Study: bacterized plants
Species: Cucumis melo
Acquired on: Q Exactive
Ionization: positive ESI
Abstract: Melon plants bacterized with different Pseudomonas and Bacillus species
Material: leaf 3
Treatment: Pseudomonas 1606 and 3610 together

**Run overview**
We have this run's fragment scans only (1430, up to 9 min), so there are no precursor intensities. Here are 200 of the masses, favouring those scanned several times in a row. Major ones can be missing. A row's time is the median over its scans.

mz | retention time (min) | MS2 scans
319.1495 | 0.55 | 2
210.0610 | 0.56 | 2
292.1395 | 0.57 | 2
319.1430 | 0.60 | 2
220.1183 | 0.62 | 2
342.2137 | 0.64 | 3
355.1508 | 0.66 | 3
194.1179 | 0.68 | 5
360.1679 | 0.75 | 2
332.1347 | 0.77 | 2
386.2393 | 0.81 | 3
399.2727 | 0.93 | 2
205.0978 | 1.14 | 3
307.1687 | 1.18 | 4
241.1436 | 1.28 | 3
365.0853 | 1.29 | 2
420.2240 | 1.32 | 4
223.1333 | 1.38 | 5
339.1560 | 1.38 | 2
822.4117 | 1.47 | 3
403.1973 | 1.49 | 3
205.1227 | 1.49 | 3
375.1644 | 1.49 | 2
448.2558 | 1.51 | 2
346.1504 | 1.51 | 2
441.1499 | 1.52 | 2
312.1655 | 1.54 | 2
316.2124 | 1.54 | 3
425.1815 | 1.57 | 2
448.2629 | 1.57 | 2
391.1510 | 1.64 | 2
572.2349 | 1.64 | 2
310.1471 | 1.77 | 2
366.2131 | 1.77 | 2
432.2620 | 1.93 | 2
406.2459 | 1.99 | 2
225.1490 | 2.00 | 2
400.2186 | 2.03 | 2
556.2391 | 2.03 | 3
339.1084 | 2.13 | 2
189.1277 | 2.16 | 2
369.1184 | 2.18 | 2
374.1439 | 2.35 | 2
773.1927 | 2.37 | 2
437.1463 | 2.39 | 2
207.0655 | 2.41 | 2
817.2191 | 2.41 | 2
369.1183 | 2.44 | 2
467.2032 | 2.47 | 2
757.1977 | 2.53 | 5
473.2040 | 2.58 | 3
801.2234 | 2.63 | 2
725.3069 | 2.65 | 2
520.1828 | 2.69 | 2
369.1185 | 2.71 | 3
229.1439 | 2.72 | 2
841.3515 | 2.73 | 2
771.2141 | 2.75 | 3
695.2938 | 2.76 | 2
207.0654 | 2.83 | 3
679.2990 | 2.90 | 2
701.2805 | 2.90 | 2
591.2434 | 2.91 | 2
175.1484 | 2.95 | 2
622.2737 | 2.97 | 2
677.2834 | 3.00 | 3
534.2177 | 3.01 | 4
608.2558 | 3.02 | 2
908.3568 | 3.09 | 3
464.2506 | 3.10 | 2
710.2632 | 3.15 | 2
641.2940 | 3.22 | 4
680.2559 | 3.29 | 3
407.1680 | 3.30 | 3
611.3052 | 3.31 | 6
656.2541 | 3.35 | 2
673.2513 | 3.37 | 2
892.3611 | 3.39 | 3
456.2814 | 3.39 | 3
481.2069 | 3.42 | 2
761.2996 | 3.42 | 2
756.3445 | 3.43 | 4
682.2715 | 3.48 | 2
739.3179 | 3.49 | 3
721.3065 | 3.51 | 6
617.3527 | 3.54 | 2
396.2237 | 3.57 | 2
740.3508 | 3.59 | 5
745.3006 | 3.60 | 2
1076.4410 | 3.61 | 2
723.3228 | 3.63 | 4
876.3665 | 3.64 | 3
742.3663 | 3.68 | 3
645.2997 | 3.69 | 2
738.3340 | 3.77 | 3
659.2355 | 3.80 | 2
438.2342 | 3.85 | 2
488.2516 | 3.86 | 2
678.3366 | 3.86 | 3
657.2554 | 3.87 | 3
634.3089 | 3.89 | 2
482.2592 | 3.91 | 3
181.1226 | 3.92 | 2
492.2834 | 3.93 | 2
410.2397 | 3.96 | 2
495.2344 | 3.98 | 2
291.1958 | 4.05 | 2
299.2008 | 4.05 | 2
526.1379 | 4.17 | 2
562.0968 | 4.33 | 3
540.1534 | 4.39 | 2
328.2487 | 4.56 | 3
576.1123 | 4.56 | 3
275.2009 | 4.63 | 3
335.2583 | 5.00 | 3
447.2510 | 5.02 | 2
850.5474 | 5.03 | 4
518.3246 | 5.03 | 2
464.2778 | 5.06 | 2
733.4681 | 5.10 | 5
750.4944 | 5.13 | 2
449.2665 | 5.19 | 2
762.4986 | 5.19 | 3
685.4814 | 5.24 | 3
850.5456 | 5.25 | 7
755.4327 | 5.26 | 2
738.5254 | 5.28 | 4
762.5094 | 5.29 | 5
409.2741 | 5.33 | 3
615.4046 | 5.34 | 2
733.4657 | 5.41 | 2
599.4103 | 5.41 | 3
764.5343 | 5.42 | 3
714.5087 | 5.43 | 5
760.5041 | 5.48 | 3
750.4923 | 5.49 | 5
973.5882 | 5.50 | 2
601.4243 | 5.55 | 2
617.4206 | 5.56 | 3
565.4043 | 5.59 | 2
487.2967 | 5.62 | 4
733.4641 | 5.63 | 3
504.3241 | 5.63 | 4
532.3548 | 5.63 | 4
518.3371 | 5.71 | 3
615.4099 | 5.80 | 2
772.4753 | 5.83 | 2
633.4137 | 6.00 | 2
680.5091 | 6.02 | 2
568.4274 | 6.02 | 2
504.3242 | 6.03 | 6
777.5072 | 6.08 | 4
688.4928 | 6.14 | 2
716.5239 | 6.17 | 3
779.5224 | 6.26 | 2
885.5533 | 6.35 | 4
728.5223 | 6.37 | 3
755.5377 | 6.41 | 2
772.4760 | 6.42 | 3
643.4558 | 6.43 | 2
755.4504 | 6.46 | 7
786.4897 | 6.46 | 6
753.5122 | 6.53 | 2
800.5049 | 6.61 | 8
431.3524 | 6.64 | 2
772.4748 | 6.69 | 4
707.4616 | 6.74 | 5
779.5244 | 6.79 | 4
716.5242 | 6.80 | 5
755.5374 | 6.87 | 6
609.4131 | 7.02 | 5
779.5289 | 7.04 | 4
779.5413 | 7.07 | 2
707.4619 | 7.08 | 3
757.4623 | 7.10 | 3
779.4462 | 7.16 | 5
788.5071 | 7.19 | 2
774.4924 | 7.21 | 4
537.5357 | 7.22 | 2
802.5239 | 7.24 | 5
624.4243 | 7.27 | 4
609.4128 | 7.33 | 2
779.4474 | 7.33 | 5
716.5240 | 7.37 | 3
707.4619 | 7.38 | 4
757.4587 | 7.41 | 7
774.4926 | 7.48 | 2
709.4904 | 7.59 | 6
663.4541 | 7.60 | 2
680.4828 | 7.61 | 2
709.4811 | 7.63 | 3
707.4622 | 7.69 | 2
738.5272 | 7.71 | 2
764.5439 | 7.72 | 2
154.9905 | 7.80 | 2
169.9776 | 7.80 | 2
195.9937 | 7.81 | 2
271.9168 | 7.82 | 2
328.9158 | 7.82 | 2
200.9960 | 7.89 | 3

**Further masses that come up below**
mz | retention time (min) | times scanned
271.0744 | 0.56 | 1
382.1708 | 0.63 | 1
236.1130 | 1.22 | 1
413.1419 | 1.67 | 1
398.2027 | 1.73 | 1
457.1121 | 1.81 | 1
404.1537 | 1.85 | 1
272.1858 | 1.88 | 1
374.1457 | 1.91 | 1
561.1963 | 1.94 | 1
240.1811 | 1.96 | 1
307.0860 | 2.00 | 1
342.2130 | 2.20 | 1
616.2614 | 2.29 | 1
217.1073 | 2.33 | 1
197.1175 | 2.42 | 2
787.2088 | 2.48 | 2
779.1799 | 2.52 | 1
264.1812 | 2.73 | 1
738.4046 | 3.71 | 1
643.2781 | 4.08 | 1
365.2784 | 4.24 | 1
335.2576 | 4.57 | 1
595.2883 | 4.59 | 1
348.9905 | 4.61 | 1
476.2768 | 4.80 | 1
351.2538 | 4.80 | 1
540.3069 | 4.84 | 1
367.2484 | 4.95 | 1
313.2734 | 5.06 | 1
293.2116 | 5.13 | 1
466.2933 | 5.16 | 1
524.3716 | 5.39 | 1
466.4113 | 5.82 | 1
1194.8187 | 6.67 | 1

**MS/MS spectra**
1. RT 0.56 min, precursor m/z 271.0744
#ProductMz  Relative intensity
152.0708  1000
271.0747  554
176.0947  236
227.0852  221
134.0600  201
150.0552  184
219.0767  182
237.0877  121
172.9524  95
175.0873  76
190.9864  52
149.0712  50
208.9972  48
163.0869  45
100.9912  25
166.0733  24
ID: [M+H]+ of C11H14N2O4S; best candidate, uncertain: Cc1ncc(CO)c(C2NC(C(=O)O)CS2)c1O.
Assigned peaks: 134.0600 C8H8NO+; 149.0712 C8H9N2O+; 150.0552 C8H8NO2+; 152.0708 C8H10NO2+; 163.0869 C9H11N2O+; 175.0873 C10H11N2O+; 176.0947 C10H12N2O+•; 219.0767 C11H11N2O3+; 227.0852 C10H15N2O2S+; 237.0877 C11H13N2O4+; 271.0747 precursor
Candidates for C11H14N2O4S [M+H]+, with the chance of each: 0.54 Cc1ncc(CO)c(C2NC(C(=O)O)CS2)c1O; 0.07 Cc1ncc(CO)c(C=NC(CS)C(=O)O)c1O (in silico); 0.39 not listed

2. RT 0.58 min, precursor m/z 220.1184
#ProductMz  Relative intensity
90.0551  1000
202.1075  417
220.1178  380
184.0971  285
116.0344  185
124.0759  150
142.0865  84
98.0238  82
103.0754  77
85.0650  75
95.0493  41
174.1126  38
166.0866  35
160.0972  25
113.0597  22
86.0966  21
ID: Level 2: pantothenic acid | C9H17NO5 | [M+H]+ | CC(C)(CO)C(O)C(=O)NCCC(=O)O.
Assigned peaks: 85.0650 C5H9O+; 86.0966 C5H12N+; 90.0551 C3H8NO2+; 95.0493 C6H7O+; 98.0238 C4H4NO2+; 103.0754 C5H11O2+ (*C(O)C(C)(C)CO); 113.0597 C6H9O2+; 116.0344 C4H6NO3+ (*C(=O)NCCC(=O)O); 124.0759 C7H10NO+; 142.0865 C7H12NO2+; 160.0972 C7H14NO3+ (*CNC(=O)C(O)C(C)(C)CO); 166.0866 C9H12NO2+; 174.1126 C8H16NO3+; 184.0971 C9H14NO3+; 202.1075 C9H16NO4+; 220.1178 precursor

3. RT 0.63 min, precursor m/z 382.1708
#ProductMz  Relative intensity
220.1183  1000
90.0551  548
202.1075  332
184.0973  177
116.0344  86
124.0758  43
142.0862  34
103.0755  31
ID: [M+H]+ of C15H27NO10; a weak lead is CC(C)(COC1OC(CO)C(O)C(O)C1O)C(O)C(=O)NCCC(=O)O or something close to it. Class: Fatty Acyls.
Assigned peaks: 90.0551 C3H8NO2+; 116.0344 C4H6NO3+; 124.0758 C7H10NO+; 184.0973 C9H14NO3+; 202.1075 C9H16NO4+; 220.1183 C9H18NO5+
Candidates for C15H27NO10 [M+H]+, with the chance of each: 0.23 CC(C)(COC1OC(CO)C(O)C(O)C1O)C(O)C(=O)NCCC(=O)O; 0.77 not listed

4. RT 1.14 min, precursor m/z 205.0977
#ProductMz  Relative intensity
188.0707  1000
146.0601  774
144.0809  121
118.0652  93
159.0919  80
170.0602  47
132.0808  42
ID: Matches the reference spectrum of Tryptophan. Formula C11H12N2O2, ion [M+H]+, structure NC(Cc1c[nH]c2ccccc12)C(=O)O. Alternative with the same formula: O=C(O)CNCc1c[nH]c2ccccc12.
Assigned peaks: 118.0652 C8H8N+; 132.0808 C9H10N+; 144.0809 C10H10N+; 146.0601 C9H8NO+; 159.0919 C10H11N2+; 170.0602 C11H8NO+; 188.0707 C11H10NO2+

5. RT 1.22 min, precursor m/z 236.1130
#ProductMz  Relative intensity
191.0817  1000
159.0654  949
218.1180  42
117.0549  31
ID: [M+NH4]+ of C9H14O6, probably triacetin, CC(=O)OCC(COC(C)=O)OC(C)=O.

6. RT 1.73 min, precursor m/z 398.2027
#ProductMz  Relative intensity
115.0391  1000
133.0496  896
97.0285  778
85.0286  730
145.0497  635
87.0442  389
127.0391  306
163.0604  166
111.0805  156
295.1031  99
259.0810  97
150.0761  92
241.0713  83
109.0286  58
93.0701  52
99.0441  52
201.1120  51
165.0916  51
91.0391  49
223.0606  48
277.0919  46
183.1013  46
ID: [M+NH4]+ of C16H28O10; a weak lead is C=C(C)CCOC1OC(COC2OCC(O)C(O)C2O)C(O)C(O)C1O or something close to it.
Assigned peaks: 85.0286 C4H5O2+; 87.0442 C4H7O2+; 91.0391 C3H7O3+; 93.0701 C7H9+; 97.0285 C5H5O2+; 99.0441 C5H7O2+; 109.0286 C6H5O2+; 111.0805 C7H11O+; 115.0391 C5H7O3+; 127.0391 C6H7O3+; 133.0496 C5H9O4+; 145.0497 C6H9O4+; 150.0761 C5H12NO4+; 163.0604 C6H11O5+; 165.0916 C10H13O2+; 183.1013 C10H15O3+; 201.1120 C10H17O4+; 295.1031 C11H19O9+
Candidates for C16H28O10 [M+NH4]+, with the chance of each: 0.08 C=C(C)CCOC1OC(COC2OCC(O)C(O)C2O)C(O)C(O)C1O; 0.05 C=C(C)CCOC1OC(COC2OC(CO)C(O)C2O)C(O)C(O)C1O; 0.05 CCC=CCOC1OC(COC2OCC(O)C(O)C2O)C(O)C(O)C1O; 0.82 not listed

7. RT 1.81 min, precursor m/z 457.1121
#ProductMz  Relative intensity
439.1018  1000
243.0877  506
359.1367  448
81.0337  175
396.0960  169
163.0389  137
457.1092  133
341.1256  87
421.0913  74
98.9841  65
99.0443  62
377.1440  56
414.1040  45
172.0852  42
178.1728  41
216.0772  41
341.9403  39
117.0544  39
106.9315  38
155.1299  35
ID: [M+H]+ of C17H21N4O9P. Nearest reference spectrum flavin mononucleotide, c12cc(C)c(C)cc1nc1c(=O)[nH]c(=O)nc-1n2CC(O)C(O)C(O)COP(=O)(O)O; the fit is partial, so an isomer is as likely.
Assigned peaks: 81.0337 C5H5O+; 98.9841 H4O4P+; 99.0443 C5H7O2+; 117.0544 C5H9O3+; 172.0852 C3H15N3O3P+; 216.0772 C11H10N3O2+; 243.0877 C12H11N4O2+; 341.1256 C15H22N2O5P+; 359.1367 C17H19N4O5+; 396.0960 C16H19N3O7P+; 421.0913 C17H18N4O7P+; 439.1018 C17H20N4O8P+; 457.1092 precursor

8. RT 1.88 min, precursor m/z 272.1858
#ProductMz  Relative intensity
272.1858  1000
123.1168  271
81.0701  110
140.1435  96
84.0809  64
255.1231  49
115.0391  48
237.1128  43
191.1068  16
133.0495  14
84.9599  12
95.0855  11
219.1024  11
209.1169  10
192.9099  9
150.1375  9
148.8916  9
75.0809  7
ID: [M+H]+ of C14H25NO4; a weak lead is COC(=O)CCC(=O)OC1CC(C)(C)NC(C)(C)C1 or something close to it.
Assigned peaks: 81.0701 C6H9+; 84.0809 C5H10N+; 95.0855 C7H11+; 115.0391 C5H7O3+; 123.1168 C9H15+; 133.0495 C5H9O4+; 140.1435 C9H18N+; 191.1068 C12H15O2+; 272.1858 precursor
Candidates for C14H25NO4 [M+H]+, with the chance of each: 0.38 COC(=O)CCC(=O)OC1CC(C)(C)NC(C)(C)C1; 0.37 CC1(C)CC(OC(=O)CCCC(=O)O)CC(C)(C)N1; 0.25 not listed

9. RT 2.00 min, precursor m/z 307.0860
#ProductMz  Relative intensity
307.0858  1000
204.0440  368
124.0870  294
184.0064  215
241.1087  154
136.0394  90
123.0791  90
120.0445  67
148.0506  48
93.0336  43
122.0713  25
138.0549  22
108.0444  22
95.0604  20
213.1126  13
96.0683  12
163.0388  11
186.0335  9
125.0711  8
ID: [M+H]+ of C13H14N4O3S, probably Cc1cc(C)nc(NS(=O)(=O)c2ccc(NC=O)cc2)n1.
Assigned peaks: 93.0336 C6H5O+; 95.0604 C5H7N2+; 108.0444 C6H6NO+; 120.0445 C7H6NO+ (*c1ccc(NC=O)cc1); 122.0713 C6H8N3+ (*Nc1nc(C)cc(C)n1); 123.0791 C6H9N3+•; 124.0870 C6H10N3+ (*Nc1nc(C)cc(C)n1); 136.0394 C7H6NO2+; 138.0549 C7H8NO2+; 148.0506 C7H6N3O+; 184.0064 C7H6NO3S+ (*S(=O)(=O)c1ccc(NC=O)cc1); 204.0440 C6H10N3O3S+; 241.1087 C13H13N4O+; 307.0858 precursor
Candidates for C13H14N4O3S [M+H]+, with the chance of each: 0.73 Cc1cc(C)nc(NS(=O)(=O)c2ccc(NC=O)cc2)n1; 0.27 not listed

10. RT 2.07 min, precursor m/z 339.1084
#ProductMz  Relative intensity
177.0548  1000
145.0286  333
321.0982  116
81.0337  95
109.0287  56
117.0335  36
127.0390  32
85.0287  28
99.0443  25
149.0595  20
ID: [M+H-H2O]+ of C16H20O9; a weak lead is HY-N2723, COc1cc(C=CC(=O)OCC2OC(O)C(O)C(O)C2O)ccc1O or something close to it.
Assigned peaks: 81.0337 C5H5O+; 109.0287 C6H5O2+; 145.0286 C9H5O2+; 177.0548 C10H9O3+; 321.0982 C16H17O7+
Candidates for C16H20O9 [M+H-H2O]+, with the chance of each: 0.19 HY-N2723, COc1cc(C=CC(=O)OCC2OC(O)C(O)C(O)C2O)ccc1O; 0.14 Feruloyl Hexoside, COc1cc(C=CC(=O)OC2OC(CO)C(O)C(O)C2O)ccc1O; 0.67 not listed

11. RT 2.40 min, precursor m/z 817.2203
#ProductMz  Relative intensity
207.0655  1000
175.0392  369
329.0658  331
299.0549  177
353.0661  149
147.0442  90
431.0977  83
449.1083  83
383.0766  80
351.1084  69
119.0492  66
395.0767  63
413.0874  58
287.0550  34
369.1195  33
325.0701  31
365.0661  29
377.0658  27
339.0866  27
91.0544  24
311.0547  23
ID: [M+H]+ of C38H40O20; a weak lead is 7-O-(6-sinapoylglucosyl)isoorientin, COc1cc(C=CC(=O)OCC2OC(Oc3cc4oc(-c5ccc(O)c(O)c5)cc(=O)c4c(O)c3C3OC(CO)C(O)C(O)C3O)C(O)C(O)C2O)cc(OC)c1O or something close to it.
Assigned peaks: 119.0492 C8H7O+; 147.0442 C9H7O2+; 175.0392 C10H7O3+; 207.0655 C11H11O4+; 299.0549 C16H11O6+; 329.0658 C17H13O7+; 351.1084 C17H19O8+; 353.0661 C19H13O7+; 383.0766 C20H15O8+; 395.0767 C21H15O8+; 413.0874 C21H17O9+; 431.0977 C21H19O10+; 449.1083 C21H21O11+
Candidates for C38H40O20 [M+H]+, with the chance of each: 0.27 7-O-(6-sinapoylglucosyl)isoorientin, COc1cc(C=CC(=O)OCC2OC(Oc3cc4oc(-c5ccc(O)c(O)c5)cc(=O)c4c(O)c3C3OC(CO)C(O)C(O)C3O)C(O)C(O)C2O)cc(OC)c1O; 0.73 not listed

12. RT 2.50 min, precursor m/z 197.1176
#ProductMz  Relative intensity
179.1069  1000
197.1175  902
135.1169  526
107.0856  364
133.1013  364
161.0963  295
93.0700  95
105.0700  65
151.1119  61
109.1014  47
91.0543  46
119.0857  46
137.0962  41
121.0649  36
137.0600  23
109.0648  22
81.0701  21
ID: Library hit: Loliolide; C11H16O3; [M+H]+; CC1(C)CC(O)CC2(C)OC(=O)C=C12.
Assigned peaks: 81.0701 C6H9+; 91.0543 C7H7+; 93.0700 C7H9+; 105.0700 C8H9+; 107.0856 C8H11+; 109.0648 C7H9O+; 109.1014 C8H13+; 119.0857 C9H11+; 121.0649 C8H9O+; 133.1013 C10H13+; 135.1169 C10H15+; 137.0600 C8H9O2+; 137.0962 C9H13O+; 151.1119 C10H15O+; 161.0963 C11H13O+; 179.1069 C11H15O2+; 197.1175 precursor

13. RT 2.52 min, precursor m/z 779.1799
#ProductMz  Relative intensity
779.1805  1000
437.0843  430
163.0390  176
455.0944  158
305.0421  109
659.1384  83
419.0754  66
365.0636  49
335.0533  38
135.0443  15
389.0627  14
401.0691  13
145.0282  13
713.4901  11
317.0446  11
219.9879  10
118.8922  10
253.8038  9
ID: [M+Na]+ of C36H36O18; a weak lead is Isovitexin 7-O-(6'''-caffeoyl)-glucopyranoside, O=C(C=Cc1ccc(O)c(O)c1)OCC1OC(Oc2cc3oc(-c4ccc(O)cc4)cc(=O)c3c(O)c2C2OC(CO)C(O)C(O)C2O)C(O)C(O)C1O or something close to it. Class: Flavonoids.
Assigned peaks: 163.0390 C9H7O3+; 305.0421 C16H10NaO5+; 335.0533 C17H12NaO6+; 365.0636 C18H14NaO7+; 437.0843 C21H18NaO9+; 455.0944 C21H20NaO10+; 779.1805 precursor
Candidates for C36H36O18 [M+Na]+, with the chance of each: 0.13 Isovitexin 7-O-(6'''-caffeoyl)-glucopyranoside, O=C(C=Cc1ccc(O)c(O)c1)OCC1OC(Oc2cc3oc(-c4ccc(O)cc4)cc(=O)c3c(O)c2C2OC(CO)C(O)C(O)C2O)C(O)C(O)C1O; 0.06 O=C(C=Cc1ccc(O)c(O)c1)OCC1OC(OC2C(c3c(O)cc4oc(-c5ccc(O)cc5)cc(=O)c4c3O)OC(CO)C(O)C2O)C(O)C(O)C1O; 0.81 not listed

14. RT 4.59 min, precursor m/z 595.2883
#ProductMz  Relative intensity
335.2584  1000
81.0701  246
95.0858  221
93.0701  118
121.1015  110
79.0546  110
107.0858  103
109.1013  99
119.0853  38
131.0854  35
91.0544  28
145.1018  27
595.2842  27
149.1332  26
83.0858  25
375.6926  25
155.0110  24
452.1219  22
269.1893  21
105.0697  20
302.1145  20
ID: Probably LPI 18:3, C27H47O12P, as [M+H]+.
Assigned peaks: 79.0546 C6H7+; 81.0701 C6H9+; 93.0701 C7H9+; 95.0858 C7H11+; 107.0858 C8H11+; 109.1013 C8H13+; 121.1015 C9H13+; 335.2584 C21H35O3+; 595.2842 precursor

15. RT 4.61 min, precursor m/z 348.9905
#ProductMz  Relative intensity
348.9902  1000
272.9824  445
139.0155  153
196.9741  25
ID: [M+Na]+ of C9H18Cl3O4P; probably Tris(1-chloro-2-propyl)phosphate, CC(CCl)OP(=O)(OC(C)CCl)OC(C)CCl or a near isomer.
Candidates for C9H18Cl3O4P [M+Na]+, with the chance of each: 0.48 Tris(1-chloro-2-propyl)phosphate, CC(CCl)OP(=O)(OC(C)CCl)OC(C)CCl; 0.07 Tris(3-chloropropyl) phosphate, O=P(OCCCCl)(OCCCCl)OCCCCl; 0.06 bis(1-chloropropan-2-yl) 2-chloropropyl phosphate, CC(Cl)COP(=O)(OC(C)CCl)OC(C)CCl; 0.06 Tris(2-chloropropyl) phosphate, CC(Cl)COP(=O)(OCC(C)Cl)OCC(C)Cl; 0.33 not listed

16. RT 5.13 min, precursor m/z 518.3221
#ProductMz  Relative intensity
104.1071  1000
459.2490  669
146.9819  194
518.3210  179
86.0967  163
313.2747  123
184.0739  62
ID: Lipid LPC 16:0 (C24H50NO7P, [M+Na]+), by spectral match.
Assigned peaks: 86.0967 C5H12N+; 104.1071 C5H14NO+; 146.9819 C2H5NaO4P+; 313.2747 C19H37O3+; 459.2490 C21H41NaO7P+; 518.3210 precursor

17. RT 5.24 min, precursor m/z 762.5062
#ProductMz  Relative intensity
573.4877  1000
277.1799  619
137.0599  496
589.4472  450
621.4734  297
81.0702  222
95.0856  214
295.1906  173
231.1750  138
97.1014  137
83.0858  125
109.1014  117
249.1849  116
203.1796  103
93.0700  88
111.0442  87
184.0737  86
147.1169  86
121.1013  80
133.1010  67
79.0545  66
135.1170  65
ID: Probably PE 36:4, C41H74NO8P, as [M+Na]+. Another ion of the same compound would help confirm this.
Assigned peaks: 79.0545 C6H7+; 81.0702 C6H9+; 83.0858 C6H11+; 93.0700 C7H9+; 95.0856 C7H11+; 97.1014 C7H13+; 109.1014 C8H13+; 111.0442 C6H7O2+; 121.1013 C9H13+; 133.1010 C10H13+; 135.1170 C10H15+; 137.0599 C8H9O2+; 147.1169 C11H15+; 203.1796 C15H23+; 231.1750 C16H23O+; 249.1849 C16H25O2+; 277.1799 C17H25O3+; 295.1906 C17H27O4+

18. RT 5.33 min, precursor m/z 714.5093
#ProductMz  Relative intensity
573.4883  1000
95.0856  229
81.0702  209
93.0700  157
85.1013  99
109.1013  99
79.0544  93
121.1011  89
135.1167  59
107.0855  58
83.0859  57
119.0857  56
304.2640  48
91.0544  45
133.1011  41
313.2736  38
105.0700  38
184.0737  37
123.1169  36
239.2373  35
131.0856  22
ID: Lipid: PE 34:3 (C39H72NO8P, [M+H]+). Only the total of carbons and double bonds is known.
Assigned peaks: 79.0544 C6H7+; 81.0702 C6H9+; 83.0859 C6H11+; 85.1013 C6H13+; 91.0544 C7H7+; 93.0700 C7H9+; 95.0856 C7H11+; 107.0855 C8H11+; 109.1013 C8H13+; 119.0857 C9H11+; 121.1011 C9H13+; 133.1011 C10H13+; 135.1167 C10H15+; 304.2640 C20H34NO+; 573.4883 C37H65O4+

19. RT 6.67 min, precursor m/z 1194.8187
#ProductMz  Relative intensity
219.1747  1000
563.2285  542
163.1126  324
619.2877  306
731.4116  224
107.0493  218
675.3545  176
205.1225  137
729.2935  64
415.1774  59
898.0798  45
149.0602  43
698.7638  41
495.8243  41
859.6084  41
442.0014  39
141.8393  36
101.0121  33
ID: [M+NH4]+ of C73H108O12, probably Antioxidant 1010, CC(C)(C)c1cc(CCC(=O)OCC(COC(=O)CCc2cc(C(C)(C)C)c(O)c(C(C)(C)C)c2)(COC(=O)CCc2cc(C(C)(C)C)c(O)c(C(C)(C)C)c2)COC(=O)CCc2cc(C(C)(C)C)c(O)c(C(C)(C)C)c2)cc(C(C)(C)C)c1O.
Assigned peaks: 107.0493 C7H7O+ hydroxybenzyl; 149.0602 C9H9O2+; 163.1126 C11H15O+; 205.1225 C13H17O2+; 219.1747 C15H23O+ (*Cc1cc(C(C)(C)C)c(O)c(C(C)(C)C)c1); 415.1774 C23H27O7+; 675.3545 C40H51O9+; 729.2935 C41H45O12+; 859.6084 C54H83O8+
Candidates for C73H108O12 [M+NH4]+, with the chance of each: 0.84 Antioxidant 1010, CC(C)(C)c1cc(CCC(=O)OCC(COC(=O)CCc2cc(C(C)(C)C)c(O)c(C(C)(C)C)c2)(COC(=O)CCc2cc(C(C)(C)C)c(O)c(C(C)(C)C)c2)COC(=O)CCc2cc(C(C)(C)C)c(O)c(C(C)(C)C)c2)cc(C(C)(C)C)c1O; 0.16 not listed

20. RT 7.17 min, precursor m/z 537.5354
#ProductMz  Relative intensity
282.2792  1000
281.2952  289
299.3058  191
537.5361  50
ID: [M+H]+ of C34H68N2O2; probably N-[2-(hexadecanoylamino)ethyl]hexadecanamide, CCCCCCCCCCCCCCCC(=O)NCCNC(=O)CCCCCCCCCCCCCCC or a near isomer.
Assigned peaks: 281.2952 C18H37N2+; 282.2792 C18H36NO+; 299.3058 C18H39N2O+; 537.5361 precursor

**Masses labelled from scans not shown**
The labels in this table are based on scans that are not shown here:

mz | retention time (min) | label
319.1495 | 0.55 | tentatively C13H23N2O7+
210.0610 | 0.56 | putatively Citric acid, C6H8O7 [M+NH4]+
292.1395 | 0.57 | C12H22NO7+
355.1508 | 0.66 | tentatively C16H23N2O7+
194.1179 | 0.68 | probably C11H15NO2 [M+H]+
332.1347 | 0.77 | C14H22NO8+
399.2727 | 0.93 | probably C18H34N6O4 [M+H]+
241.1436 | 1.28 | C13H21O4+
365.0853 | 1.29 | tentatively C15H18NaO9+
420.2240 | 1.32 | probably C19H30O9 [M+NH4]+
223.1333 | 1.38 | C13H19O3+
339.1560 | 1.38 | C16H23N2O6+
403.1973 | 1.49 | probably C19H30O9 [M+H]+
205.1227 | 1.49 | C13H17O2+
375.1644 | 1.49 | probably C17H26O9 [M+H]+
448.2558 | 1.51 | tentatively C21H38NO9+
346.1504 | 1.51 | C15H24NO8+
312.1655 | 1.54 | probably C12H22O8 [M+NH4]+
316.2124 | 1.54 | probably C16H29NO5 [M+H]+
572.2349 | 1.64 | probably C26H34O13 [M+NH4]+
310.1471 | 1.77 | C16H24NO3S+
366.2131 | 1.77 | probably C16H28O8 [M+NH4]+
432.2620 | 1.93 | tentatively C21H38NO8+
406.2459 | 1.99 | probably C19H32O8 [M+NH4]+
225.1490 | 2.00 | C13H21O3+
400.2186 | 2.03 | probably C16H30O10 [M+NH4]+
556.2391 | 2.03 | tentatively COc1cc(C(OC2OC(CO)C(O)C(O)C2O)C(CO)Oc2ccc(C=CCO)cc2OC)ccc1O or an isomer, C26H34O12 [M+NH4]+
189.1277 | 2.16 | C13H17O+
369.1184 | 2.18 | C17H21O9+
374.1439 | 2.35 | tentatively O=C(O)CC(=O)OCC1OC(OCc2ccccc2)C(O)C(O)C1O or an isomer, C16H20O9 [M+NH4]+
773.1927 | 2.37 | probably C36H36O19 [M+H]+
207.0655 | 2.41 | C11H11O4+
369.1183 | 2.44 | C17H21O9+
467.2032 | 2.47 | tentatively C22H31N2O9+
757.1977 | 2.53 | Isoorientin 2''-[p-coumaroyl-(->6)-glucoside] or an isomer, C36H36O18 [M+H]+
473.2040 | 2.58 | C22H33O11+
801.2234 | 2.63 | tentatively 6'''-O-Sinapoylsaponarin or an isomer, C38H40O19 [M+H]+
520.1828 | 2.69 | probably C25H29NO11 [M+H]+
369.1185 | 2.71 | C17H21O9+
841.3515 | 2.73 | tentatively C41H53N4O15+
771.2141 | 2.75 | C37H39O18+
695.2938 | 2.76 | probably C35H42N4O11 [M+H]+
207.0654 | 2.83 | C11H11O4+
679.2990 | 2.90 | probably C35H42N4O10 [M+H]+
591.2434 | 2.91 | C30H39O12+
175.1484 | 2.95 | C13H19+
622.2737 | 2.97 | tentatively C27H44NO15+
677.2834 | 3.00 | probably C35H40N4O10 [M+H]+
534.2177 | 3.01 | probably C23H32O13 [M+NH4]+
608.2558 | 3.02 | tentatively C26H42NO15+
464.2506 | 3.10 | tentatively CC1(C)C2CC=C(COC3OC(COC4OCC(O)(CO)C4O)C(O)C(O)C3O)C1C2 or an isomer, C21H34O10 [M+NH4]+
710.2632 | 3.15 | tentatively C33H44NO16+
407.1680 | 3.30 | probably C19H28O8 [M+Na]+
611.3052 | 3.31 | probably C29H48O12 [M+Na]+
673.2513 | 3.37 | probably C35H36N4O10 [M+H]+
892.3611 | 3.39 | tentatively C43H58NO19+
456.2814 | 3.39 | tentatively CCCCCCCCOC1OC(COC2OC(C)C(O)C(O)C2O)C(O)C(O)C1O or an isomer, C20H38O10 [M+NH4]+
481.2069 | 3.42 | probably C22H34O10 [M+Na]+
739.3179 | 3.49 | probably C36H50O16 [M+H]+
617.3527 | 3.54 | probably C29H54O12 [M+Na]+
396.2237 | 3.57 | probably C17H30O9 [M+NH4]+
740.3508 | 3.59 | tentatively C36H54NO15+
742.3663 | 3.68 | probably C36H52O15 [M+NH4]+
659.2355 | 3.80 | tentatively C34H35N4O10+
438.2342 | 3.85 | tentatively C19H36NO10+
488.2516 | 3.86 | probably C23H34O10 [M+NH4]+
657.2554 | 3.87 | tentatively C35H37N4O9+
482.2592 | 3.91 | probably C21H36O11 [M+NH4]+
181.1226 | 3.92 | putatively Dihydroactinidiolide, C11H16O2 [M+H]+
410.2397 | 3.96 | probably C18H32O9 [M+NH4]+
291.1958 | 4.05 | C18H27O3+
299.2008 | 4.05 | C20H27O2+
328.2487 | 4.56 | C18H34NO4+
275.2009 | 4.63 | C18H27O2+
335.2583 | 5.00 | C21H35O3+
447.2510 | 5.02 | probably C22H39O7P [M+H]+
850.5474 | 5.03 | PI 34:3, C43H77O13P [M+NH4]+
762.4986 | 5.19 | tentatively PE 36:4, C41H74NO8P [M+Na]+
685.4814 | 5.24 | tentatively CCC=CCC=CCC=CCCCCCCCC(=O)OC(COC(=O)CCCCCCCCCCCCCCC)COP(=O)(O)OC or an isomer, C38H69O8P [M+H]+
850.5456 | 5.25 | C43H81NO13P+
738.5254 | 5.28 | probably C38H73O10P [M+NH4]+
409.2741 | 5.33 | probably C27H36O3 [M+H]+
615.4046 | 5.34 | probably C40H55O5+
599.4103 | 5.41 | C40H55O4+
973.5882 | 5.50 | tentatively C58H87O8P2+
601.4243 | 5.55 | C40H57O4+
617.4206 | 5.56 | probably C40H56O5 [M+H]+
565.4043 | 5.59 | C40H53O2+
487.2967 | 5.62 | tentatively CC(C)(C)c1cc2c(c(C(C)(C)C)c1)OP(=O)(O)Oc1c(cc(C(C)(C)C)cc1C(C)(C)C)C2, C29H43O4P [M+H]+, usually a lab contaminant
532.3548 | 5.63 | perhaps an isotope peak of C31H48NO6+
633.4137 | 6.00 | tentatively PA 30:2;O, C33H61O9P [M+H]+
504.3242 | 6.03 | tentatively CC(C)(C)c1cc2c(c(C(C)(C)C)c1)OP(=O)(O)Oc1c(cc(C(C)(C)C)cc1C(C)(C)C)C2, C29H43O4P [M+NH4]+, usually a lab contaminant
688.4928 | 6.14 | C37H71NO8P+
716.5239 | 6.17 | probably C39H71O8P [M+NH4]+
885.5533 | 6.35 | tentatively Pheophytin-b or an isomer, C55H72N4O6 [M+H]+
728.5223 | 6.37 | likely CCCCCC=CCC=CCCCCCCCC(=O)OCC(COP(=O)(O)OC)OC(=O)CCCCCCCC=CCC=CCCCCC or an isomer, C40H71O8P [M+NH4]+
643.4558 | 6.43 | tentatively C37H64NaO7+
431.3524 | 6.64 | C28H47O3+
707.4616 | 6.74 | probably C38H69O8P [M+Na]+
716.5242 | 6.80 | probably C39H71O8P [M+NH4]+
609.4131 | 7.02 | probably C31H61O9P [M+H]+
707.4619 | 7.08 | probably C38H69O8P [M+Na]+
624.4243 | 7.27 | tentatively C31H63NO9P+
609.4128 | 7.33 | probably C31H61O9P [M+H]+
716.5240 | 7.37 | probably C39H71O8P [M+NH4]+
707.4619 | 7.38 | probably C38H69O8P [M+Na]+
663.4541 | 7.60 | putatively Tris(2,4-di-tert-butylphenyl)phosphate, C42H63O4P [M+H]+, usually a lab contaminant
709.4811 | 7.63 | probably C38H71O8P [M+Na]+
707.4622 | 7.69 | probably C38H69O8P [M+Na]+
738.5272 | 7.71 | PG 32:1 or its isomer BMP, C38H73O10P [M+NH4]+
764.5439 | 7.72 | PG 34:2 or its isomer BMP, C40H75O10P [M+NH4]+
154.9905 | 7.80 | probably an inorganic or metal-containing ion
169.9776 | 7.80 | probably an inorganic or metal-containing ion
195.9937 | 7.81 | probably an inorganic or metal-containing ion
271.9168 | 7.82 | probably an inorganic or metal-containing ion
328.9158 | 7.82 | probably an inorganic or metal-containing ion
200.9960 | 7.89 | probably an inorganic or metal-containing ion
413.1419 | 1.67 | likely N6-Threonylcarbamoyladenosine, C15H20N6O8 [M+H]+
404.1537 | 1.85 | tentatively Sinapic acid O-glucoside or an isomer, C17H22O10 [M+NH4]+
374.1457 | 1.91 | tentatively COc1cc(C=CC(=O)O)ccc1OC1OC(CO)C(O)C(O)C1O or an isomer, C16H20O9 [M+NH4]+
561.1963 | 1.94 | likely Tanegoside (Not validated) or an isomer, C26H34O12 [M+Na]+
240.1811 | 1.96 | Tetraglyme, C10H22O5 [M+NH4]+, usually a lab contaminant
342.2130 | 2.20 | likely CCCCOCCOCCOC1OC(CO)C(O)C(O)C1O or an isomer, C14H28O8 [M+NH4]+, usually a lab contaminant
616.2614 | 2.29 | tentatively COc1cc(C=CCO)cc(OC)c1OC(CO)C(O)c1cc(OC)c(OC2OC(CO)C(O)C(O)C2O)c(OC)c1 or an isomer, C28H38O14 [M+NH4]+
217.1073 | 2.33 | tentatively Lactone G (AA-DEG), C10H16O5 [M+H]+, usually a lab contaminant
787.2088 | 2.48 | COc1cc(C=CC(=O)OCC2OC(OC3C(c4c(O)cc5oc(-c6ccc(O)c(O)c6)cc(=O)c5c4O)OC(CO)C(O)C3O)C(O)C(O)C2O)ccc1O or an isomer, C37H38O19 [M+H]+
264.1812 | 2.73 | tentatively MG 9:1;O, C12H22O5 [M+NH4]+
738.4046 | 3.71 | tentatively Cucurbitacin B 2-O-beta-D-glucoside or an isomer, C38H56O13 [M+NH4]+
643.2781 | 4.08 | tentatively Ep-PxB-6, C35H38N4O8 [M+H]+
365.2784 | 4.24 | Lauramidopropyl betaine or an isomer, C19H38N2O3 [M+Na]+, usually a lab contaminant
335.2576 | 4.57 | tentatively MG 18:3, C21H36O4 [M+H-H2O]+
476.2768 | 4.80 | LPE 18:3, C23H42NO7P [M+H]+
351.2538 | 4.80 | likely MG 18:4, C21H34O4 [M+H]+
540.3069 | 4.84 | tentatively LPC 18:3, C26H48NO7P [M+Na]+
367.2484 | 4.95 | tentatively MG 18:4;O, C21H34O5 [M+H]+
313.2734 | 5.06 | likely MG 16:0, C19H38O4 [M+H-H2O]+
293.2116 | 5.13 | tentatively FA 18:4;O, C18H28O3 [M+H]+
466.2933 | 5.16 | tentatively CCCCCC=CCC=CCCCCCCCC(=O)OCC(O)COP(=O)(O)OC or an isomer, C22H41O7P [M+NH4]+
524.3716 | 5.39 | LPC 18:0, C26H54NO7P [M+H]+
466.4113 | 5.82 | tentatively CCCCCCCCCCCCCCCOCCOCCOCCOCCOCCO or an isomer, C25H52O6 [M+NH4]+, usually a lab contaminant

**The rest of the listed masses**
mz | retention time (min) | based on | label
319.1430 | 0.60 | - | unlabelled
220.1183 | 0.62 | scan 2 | putatively pantothenic acid, C9H17NO5 [M+H]+
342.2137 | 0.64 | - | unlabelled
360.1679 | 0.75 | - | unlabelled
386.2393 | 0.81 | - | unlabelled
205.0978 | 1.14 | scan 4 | putatively Tryptophan or an isomer, C11H12N2O2 [M+H]+
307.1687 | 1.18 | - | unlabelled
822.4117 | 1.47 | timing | probably [2M+NH4]+ of the molecule that gives 403.1973 (C19H30O9)
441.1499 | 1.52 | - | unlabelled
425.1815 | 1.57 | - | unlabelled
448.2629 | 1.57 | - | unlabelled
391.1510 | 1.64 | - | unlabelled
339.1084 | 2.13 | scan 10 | tentatively HY-N2723 or an isomer, C16H20O9 [M+H-H2O]+
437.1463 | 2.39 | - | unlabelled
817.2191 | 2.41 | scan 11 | tentatively 7-O-(6-sinapoylglucosyl)isoorientin or an isomer, C38H40O20 [M+H]+
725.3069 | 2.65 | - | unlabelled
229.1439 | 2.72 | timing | probably [M+H-H2O]+ of the molecule that gives 264.1812 (tentatively MG 9:1;O)
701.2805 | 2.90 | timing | probably [M+Na]+ of the molecule that gives 679.2990 (C35H42N4O10)
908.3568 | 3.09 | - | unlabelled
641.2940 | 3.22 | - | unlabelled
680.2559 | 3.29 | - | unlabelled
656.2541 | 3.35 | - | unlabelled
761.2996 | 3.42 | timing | probably [M+Na]+ of the molecule that gives 739.3179 (C36H50O16)
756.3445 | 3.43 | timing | probably [M+NH4]+ of the molecule that gives 739.3179 (C36H50O16)
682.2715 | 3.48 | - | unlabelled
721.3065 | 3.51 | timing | probably [M+H-H2O]+ of the molecule that gives 739.3179 (C36H50O16)
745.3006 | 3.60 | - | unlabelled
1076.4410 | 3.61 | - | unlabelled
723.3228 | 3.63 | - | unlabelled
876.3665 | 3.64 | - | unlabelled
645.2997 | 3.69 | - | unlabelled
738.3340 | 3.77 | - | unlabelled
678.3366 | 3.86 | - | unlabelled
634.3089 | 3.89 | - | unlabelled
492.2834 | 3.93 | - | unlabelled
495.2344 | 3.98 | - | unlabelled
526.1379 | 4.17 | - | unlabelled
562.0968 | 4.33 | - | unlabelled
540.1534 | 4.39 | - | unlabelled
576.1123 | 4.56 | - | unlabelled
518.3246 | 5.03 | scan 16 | putatively LPC 16:0, C24H50NO7P [M+Na]+
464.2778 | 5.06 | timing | probably [M+NH4]+ of the molecule that gives 447.2510 (C22H39O7P)
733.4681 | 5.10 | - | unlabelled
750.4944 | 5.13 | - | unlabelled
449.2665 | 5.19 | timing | probably [M+H]+ of the molecule that gives 466.2933 (tentatively CCCCCC=CCC=CCCCCCCCC(=O)OCC(O)COP(=O)(O)OC or an isomer)
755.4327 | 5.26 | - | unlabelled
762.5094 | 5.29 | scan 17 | likely PE 36:4, C41H74NO8P [M+Na]+
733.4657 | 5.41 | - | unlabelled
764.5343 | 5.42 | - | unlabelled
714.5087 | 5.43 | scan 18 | PE 34:3, C39H72NO8P [M+H]+
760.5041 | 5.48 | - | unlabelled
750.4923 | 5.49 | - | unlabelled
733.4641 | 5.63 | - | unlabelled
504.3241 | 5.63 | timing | probably [M+NH4]+ of the molecule that gives 487.2967 (C29H43O4P), usually a lab contaminant
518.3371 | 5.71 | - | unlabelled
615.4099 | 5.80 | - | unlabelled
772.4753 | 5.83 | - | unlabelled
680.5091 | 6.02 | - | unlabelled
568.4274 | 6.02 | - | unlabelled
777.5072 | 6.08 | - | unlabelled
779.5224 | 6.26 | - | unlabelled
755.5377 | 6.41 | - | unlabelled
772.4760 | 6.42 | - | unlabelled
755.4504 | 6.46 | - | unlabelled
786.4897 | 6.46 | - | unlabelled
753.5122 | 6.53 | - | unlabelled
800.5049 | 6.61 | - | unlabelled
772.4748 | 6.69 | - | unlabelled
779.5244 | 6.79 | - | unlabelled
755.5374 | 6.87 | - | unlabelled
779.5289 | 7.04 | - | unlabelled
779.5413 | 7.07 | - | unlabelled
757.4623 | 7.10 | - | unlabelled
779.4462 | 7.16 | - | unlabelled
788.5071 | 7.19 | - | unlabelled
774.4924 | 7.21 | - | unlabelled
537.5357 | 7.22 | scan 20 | likely N-[2-(hexadecanoylamino)ethyl]hexadecanamide or an isomer, C34H68N2O2 [M+H]+, usually a lab contaminant
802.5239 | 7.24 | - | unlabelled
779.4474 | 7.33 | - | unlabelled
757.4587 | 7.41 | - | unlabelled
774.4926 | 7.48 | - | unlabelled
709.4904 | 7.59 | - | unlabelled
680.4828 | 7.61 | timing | probably [M+NH4]+ of the molecule that gives 663.4541 (putatively Tris(2,4-di-tert-butylphenyl)phosphate), usually a lab contaminant
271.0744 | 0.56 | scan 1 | tentatively Cc1ncc(CO)c(C2NC(C(=O)O)CS2)c1O, C11H14N2O4S [M+H]+
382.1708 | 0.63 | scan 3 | tentatively CC(C)(COC1OC(CO)C(O)C(O)C1O)C(O)C(=O)NCCC(=O)O or an isomer, C15H27NO10 [M+H]+
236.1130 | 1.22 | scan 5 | likely triacetin, C9H14O6 [M+NH4]+
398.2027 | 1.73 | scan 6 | tentatively C=C(C)CCOC1OC(COC2OCC(O)C(O)C2O)C(O)C(O)C1O or an isomer, C16H28O10 [M+NH4]+
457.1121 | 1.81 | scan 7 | tentatively flavin mononucleotide or an isomer, C17H21N4O9P [M+H]+
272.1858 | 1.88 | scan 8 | tentatively COC(=O)CCC(=O)OC1CC(C)(C)NC(C)(C)C1 or an isomer, C14H25NO4 [M+H]+, usually a lab contaminant
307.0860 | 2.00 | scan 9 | likely Cc1cc(C)nc(NS(=O)(=O)c2ccc(NC=O)cc2)n1, C13H14N4O3S [M+H]+
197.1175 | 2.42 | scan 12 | putatively Loliolide, C11H16O3 [M+H]+
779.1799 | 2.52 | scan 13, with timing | tentatively Isovitexin 7-O-(6'''-caffeoyl)-glucopyranoside or an isomer, C36H36O18 [M+Na]+, though it may just be [M+Na]+ of the molecule that gives 757.1977 (C36H36O18)
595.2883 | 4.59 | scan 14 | likely LPI 18:3, C27H47O12P [M+H]+
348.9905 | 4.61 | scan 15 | likely Tris(1-chloro-2-propyl)phosphate or an isomer, C9H18Cl3O4P [M+Na]+, usually a lab contaminant
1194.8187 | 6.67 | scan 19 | likely Antioxidant 1010, C73H108O12 [M+NH4]+, usually a lab contaminant

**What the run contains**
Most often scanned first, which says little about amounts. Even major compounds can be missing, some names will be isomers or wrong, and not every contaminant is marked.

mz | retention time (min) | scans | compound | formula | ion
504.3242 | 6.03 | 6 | tentatively CC(C)(C)c1cc2c(c(C(C)(C)C)c1)OP(=O)(O)Oc1c(cc(C(C)(C)C)cc1C(C)(C)C)C2, usually a lab contaminant | C29H43O4P | [M+NH4]+
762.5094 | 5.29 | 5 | likely PE 36:4 | C41H74NO8P | [M+Na]+
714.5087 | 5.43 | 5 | PE 34:3 | C39H72NO8P | [M+H]+
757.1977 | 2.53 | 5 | Isoorientin 2''-[p-coumaroyl-(->6)-glucoside] or an isomer | C36H36O18 | [M+H]+
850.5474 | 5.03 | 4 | PI 34:3 | C43H77O13P | [M+NH4]+
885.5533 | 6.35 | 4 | tentatively Pheophytin-b or an isomer | C55H72N4O6 | [M+H]+
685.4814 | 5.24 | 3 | tentatively CCC=CCC=CCC=CCCCCCCCC(=O)OC(COC(=O)CCCCCCCCCCCCCCC)COP(=O)(O)OC or an isomer | C38H69O8P | [M+H]+
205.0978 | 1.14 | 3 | putatively Tryptophan or an isomer | C11H12N2O2 | [M+H]+
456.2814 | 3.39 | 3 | tentatively CCCCCCCCOC1OC(COC2OC(C)C(O)C(O)C2O)C(O)C(O)C1O or an isomer | C20H38O10 | [M+NH4]+
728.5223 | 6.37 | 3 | likely CCCCCC=CCC=CCCCCCCCC(=O)OCC(COP(=O)(O)OC)OC(=O)CCCCCCCC=CCC=CCCCCC or an isomer | C40H71O8P | [M+NH4]+
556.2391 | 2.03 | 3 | tentatively COc1cc(C(OC2OC(CO)C(O)C(O)C2O)C(CO)Oc2ccc(C=CCO)cc2OC)ccc1O or an isomer | C26H34O12 | [M+NH4]+
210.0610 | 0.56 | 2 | putatively Citric acid | C6H8O7 | [M+NH4]+
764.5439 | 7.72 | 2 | PG 34:2 or its isomer BMP | C40H75O10P | [M+NH4]+
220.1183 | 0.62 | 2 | putatively pantothenic acid | C9H17NO5 | [M+H]+
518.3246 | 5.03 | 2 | putatively LPC 16:0 | C24H50NO7P | [M+Na]+
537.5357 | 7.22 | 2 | likely N-[2-(hexadecanoylamino)ethyl]hexadecanamide or an isomer, usually a lab contaminant | C34H68N2O2 | [M+H]+
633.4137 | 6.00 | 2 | tentatively PA 30:2;O | C33H61O9P | [M+H]+
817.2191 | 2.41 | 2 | tentatively 7-O-(6-sinapoylglucosyl)isoorientin or an isomer | C38H40O20 | [M+H]+
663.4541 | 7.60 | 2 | putatively Tris(2,4-di-tert-butylphenyl)phosphate, usually a lab contaminant | C42H63O4P | [M+H]+
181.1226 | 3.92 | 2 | putatively Dihydroactinidiolide | C11H16O2 | [M+H]+
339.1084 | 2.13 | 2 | tentatively HY-N2723 or an isomer | C16H20O9 | [M+H-H2O]+
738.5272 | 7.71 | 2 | PG 32:1 or its isomer BMP | C38H73O10P | [M+NH4]+
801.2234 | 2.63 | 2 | tentatively 6'''-O-Sinapoylsaponarin or an isomer | C38H40O19 | [M+H]+
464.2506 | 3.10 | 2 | tentatively CC1(C)C2CC=C(COC3OC(COC4OCC(O)(CO)C4O)C(O)C(O)C3O)C1C2 or an isomer | C21H34O10 | [M+NH4]+
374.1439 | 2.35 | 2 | tentatively O=C(O)CC(=O)OCC1OC(OCc2ccccc2)C(O)C(O)C1O or an isomer | C16H20O9 | [M+NH4]+
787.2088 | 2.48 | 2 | COc1cc(C=CC(=O)OCC2OC(OC3C(c4c(O)cc5oc(-c6ccc(O)c(O)c6)cc(=O)c5c4O)OC(CO)C(O)C3O)C(O)C(O)C2O)ccc1O or an isomer | C37H38O19 | [M+H]+
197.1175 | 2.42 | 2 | putatively Loliolide | C11H16O3 | [M+H]+
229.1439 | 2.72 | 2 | tentatively MG 9:1;O | C12H22O5 | probably [M+H-H2O]+
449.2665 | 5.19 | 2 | tentatively CCCCCC=CCC=CCCCCCCCC(=O)OCC(O)COP(=O)(O)OC or an isomer | C22H41O7P | probably [M+H]+
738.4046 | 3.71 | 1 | tentatively Cucurbitacin B 2-O-beta-D-glucoside or an isomer | C38H56O13 | [M+NH4]+
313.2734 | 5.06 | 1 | likely MG 16:0 | C19H38O4 | [M+H-H2O]+
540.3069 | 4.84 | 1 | tentatively LPC 18:3 | C26H48NO7P | [M+Na]+
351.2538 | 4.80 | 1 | likely MG 18:4 | C21H34O4 | [M+H]+
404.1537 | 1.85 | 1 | tentatively Sinapic acid O-glucoside or an isomer | C17H22O10 | [M+NH4]+
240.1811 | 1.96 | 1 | Tetraglyme, usually a lab contaminant | C10H22O5 | [M+NH4]+
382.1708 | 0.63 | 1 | tentatively CC(C)(COC1OC(CO)C(O)C(O)C1O)C(O)C(=O)NCCC(=O)O or an isomer | C15H27NO10 | [M+H]+
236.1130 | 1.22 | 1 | likely triacetin | C9H14O6 | [M+NH4]+
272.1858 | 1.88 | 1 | tentatively COC(=O)CCC(=O)OC1CC(C)(C)NC(C)(C)C1 or an isomer, usually a lab contaminant | C14H25NO4 | [M+H]+
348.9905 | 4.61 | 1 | likely Tris(1-chloro-2-propyl)phosphate or an isomer, usually a lab contaminant | C9H18Cl3O4P | [M+Na]+
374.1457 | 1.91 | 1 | tentatively COc1cc(C=CC(=O)O)ccc1OC1OC(CO)C(O)C(O)C1O or an isomer | C16H20O9 | [M+NH4]+
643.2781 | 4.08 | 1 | tentatively Ep-PxB-6 | C35H38N4O8 | [M+H]+
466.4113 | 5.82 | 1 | tentatively CCCCCCCCCCCCCCCOCCOCCOCCOCCOCCO or an isomer, usually a lab contaminant | C25H52O6 | [M+NH4]+
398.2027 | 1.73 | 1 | tentatively C=C(C)CCOC1OC(COC2OCC(O)C(O)C2O)C(O)C(O)C1O or an isomer | C16H28O10 | [M+NH4]+
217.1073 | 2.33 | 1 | tentatively Lactone G (AA-DEG), usually a lab contaminant | C10H16O5 | [M+H]+
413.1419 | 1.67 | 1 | likely N6-Threonylcarbamoyladenosine | C15H20N6O8 | [M+H]+
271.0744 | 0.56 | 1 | tentatively Cc1ncc(CO)c(C2NC(C(=O)O)CS2)c1O | C11H14N2O4S | [M+H]+
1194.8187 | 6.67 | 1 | likely Antioxidant 1010, usually a lab contaminant | C73H108O12 | [M+NH4]+
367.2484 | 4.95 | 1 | tentatively MG 18:4;O | C21H34O5 | [M+H]+
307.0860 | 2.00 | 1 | likely Cc1cc(C)nc(NS(=O)(=O)c2ccc(NC=O)cc2)n1 | C13H14N4O3S | [M+H]+
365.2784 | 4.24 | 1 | Lauramidopropyl betaine or an isomer, usually a lab contaminant | C19H38N2O3 | [M+Na]+
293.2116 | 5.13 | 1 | tentatively FA 18:4;O | C18H28O3 | [M+H]+
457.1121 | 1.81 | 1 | tentatively flavin mononucleotide or an isomer | C17H21N4O9P | [M+H]+
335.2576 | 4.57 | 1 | tentatively MG 18:3 | C21H36O4 | [M+H-H2O]+
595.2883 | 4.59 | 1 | likely LPI 18:3 | C27H47O12P | [M+H]+
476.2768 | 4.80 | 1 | LPE 18:3 | C23H42NO7P | [M+H]+
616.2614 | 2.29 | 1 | tentatively COc1cc(C=CCO)cc(OC)c1OC(CO)C(O)c1cc(OC)c(OC2OC(CO)C(O)C(O)C2O)c(OC)c1 or an isomer | C28H38O14 | [M+NH4]+
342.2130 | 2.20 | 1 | likely CCCCOCCOCCOC1OC(CO)C(O)C(O)C1O or an isomer, usually a lab contaminant | C14H28O8 | [M+NH4]+
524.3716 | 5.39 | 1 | LPC 18:0 | C26H54NO7P | [M+H]+
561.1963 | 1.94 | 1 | likely Tanegoside (Not validated) or an isomer | C26H34O12 | [M+Na]+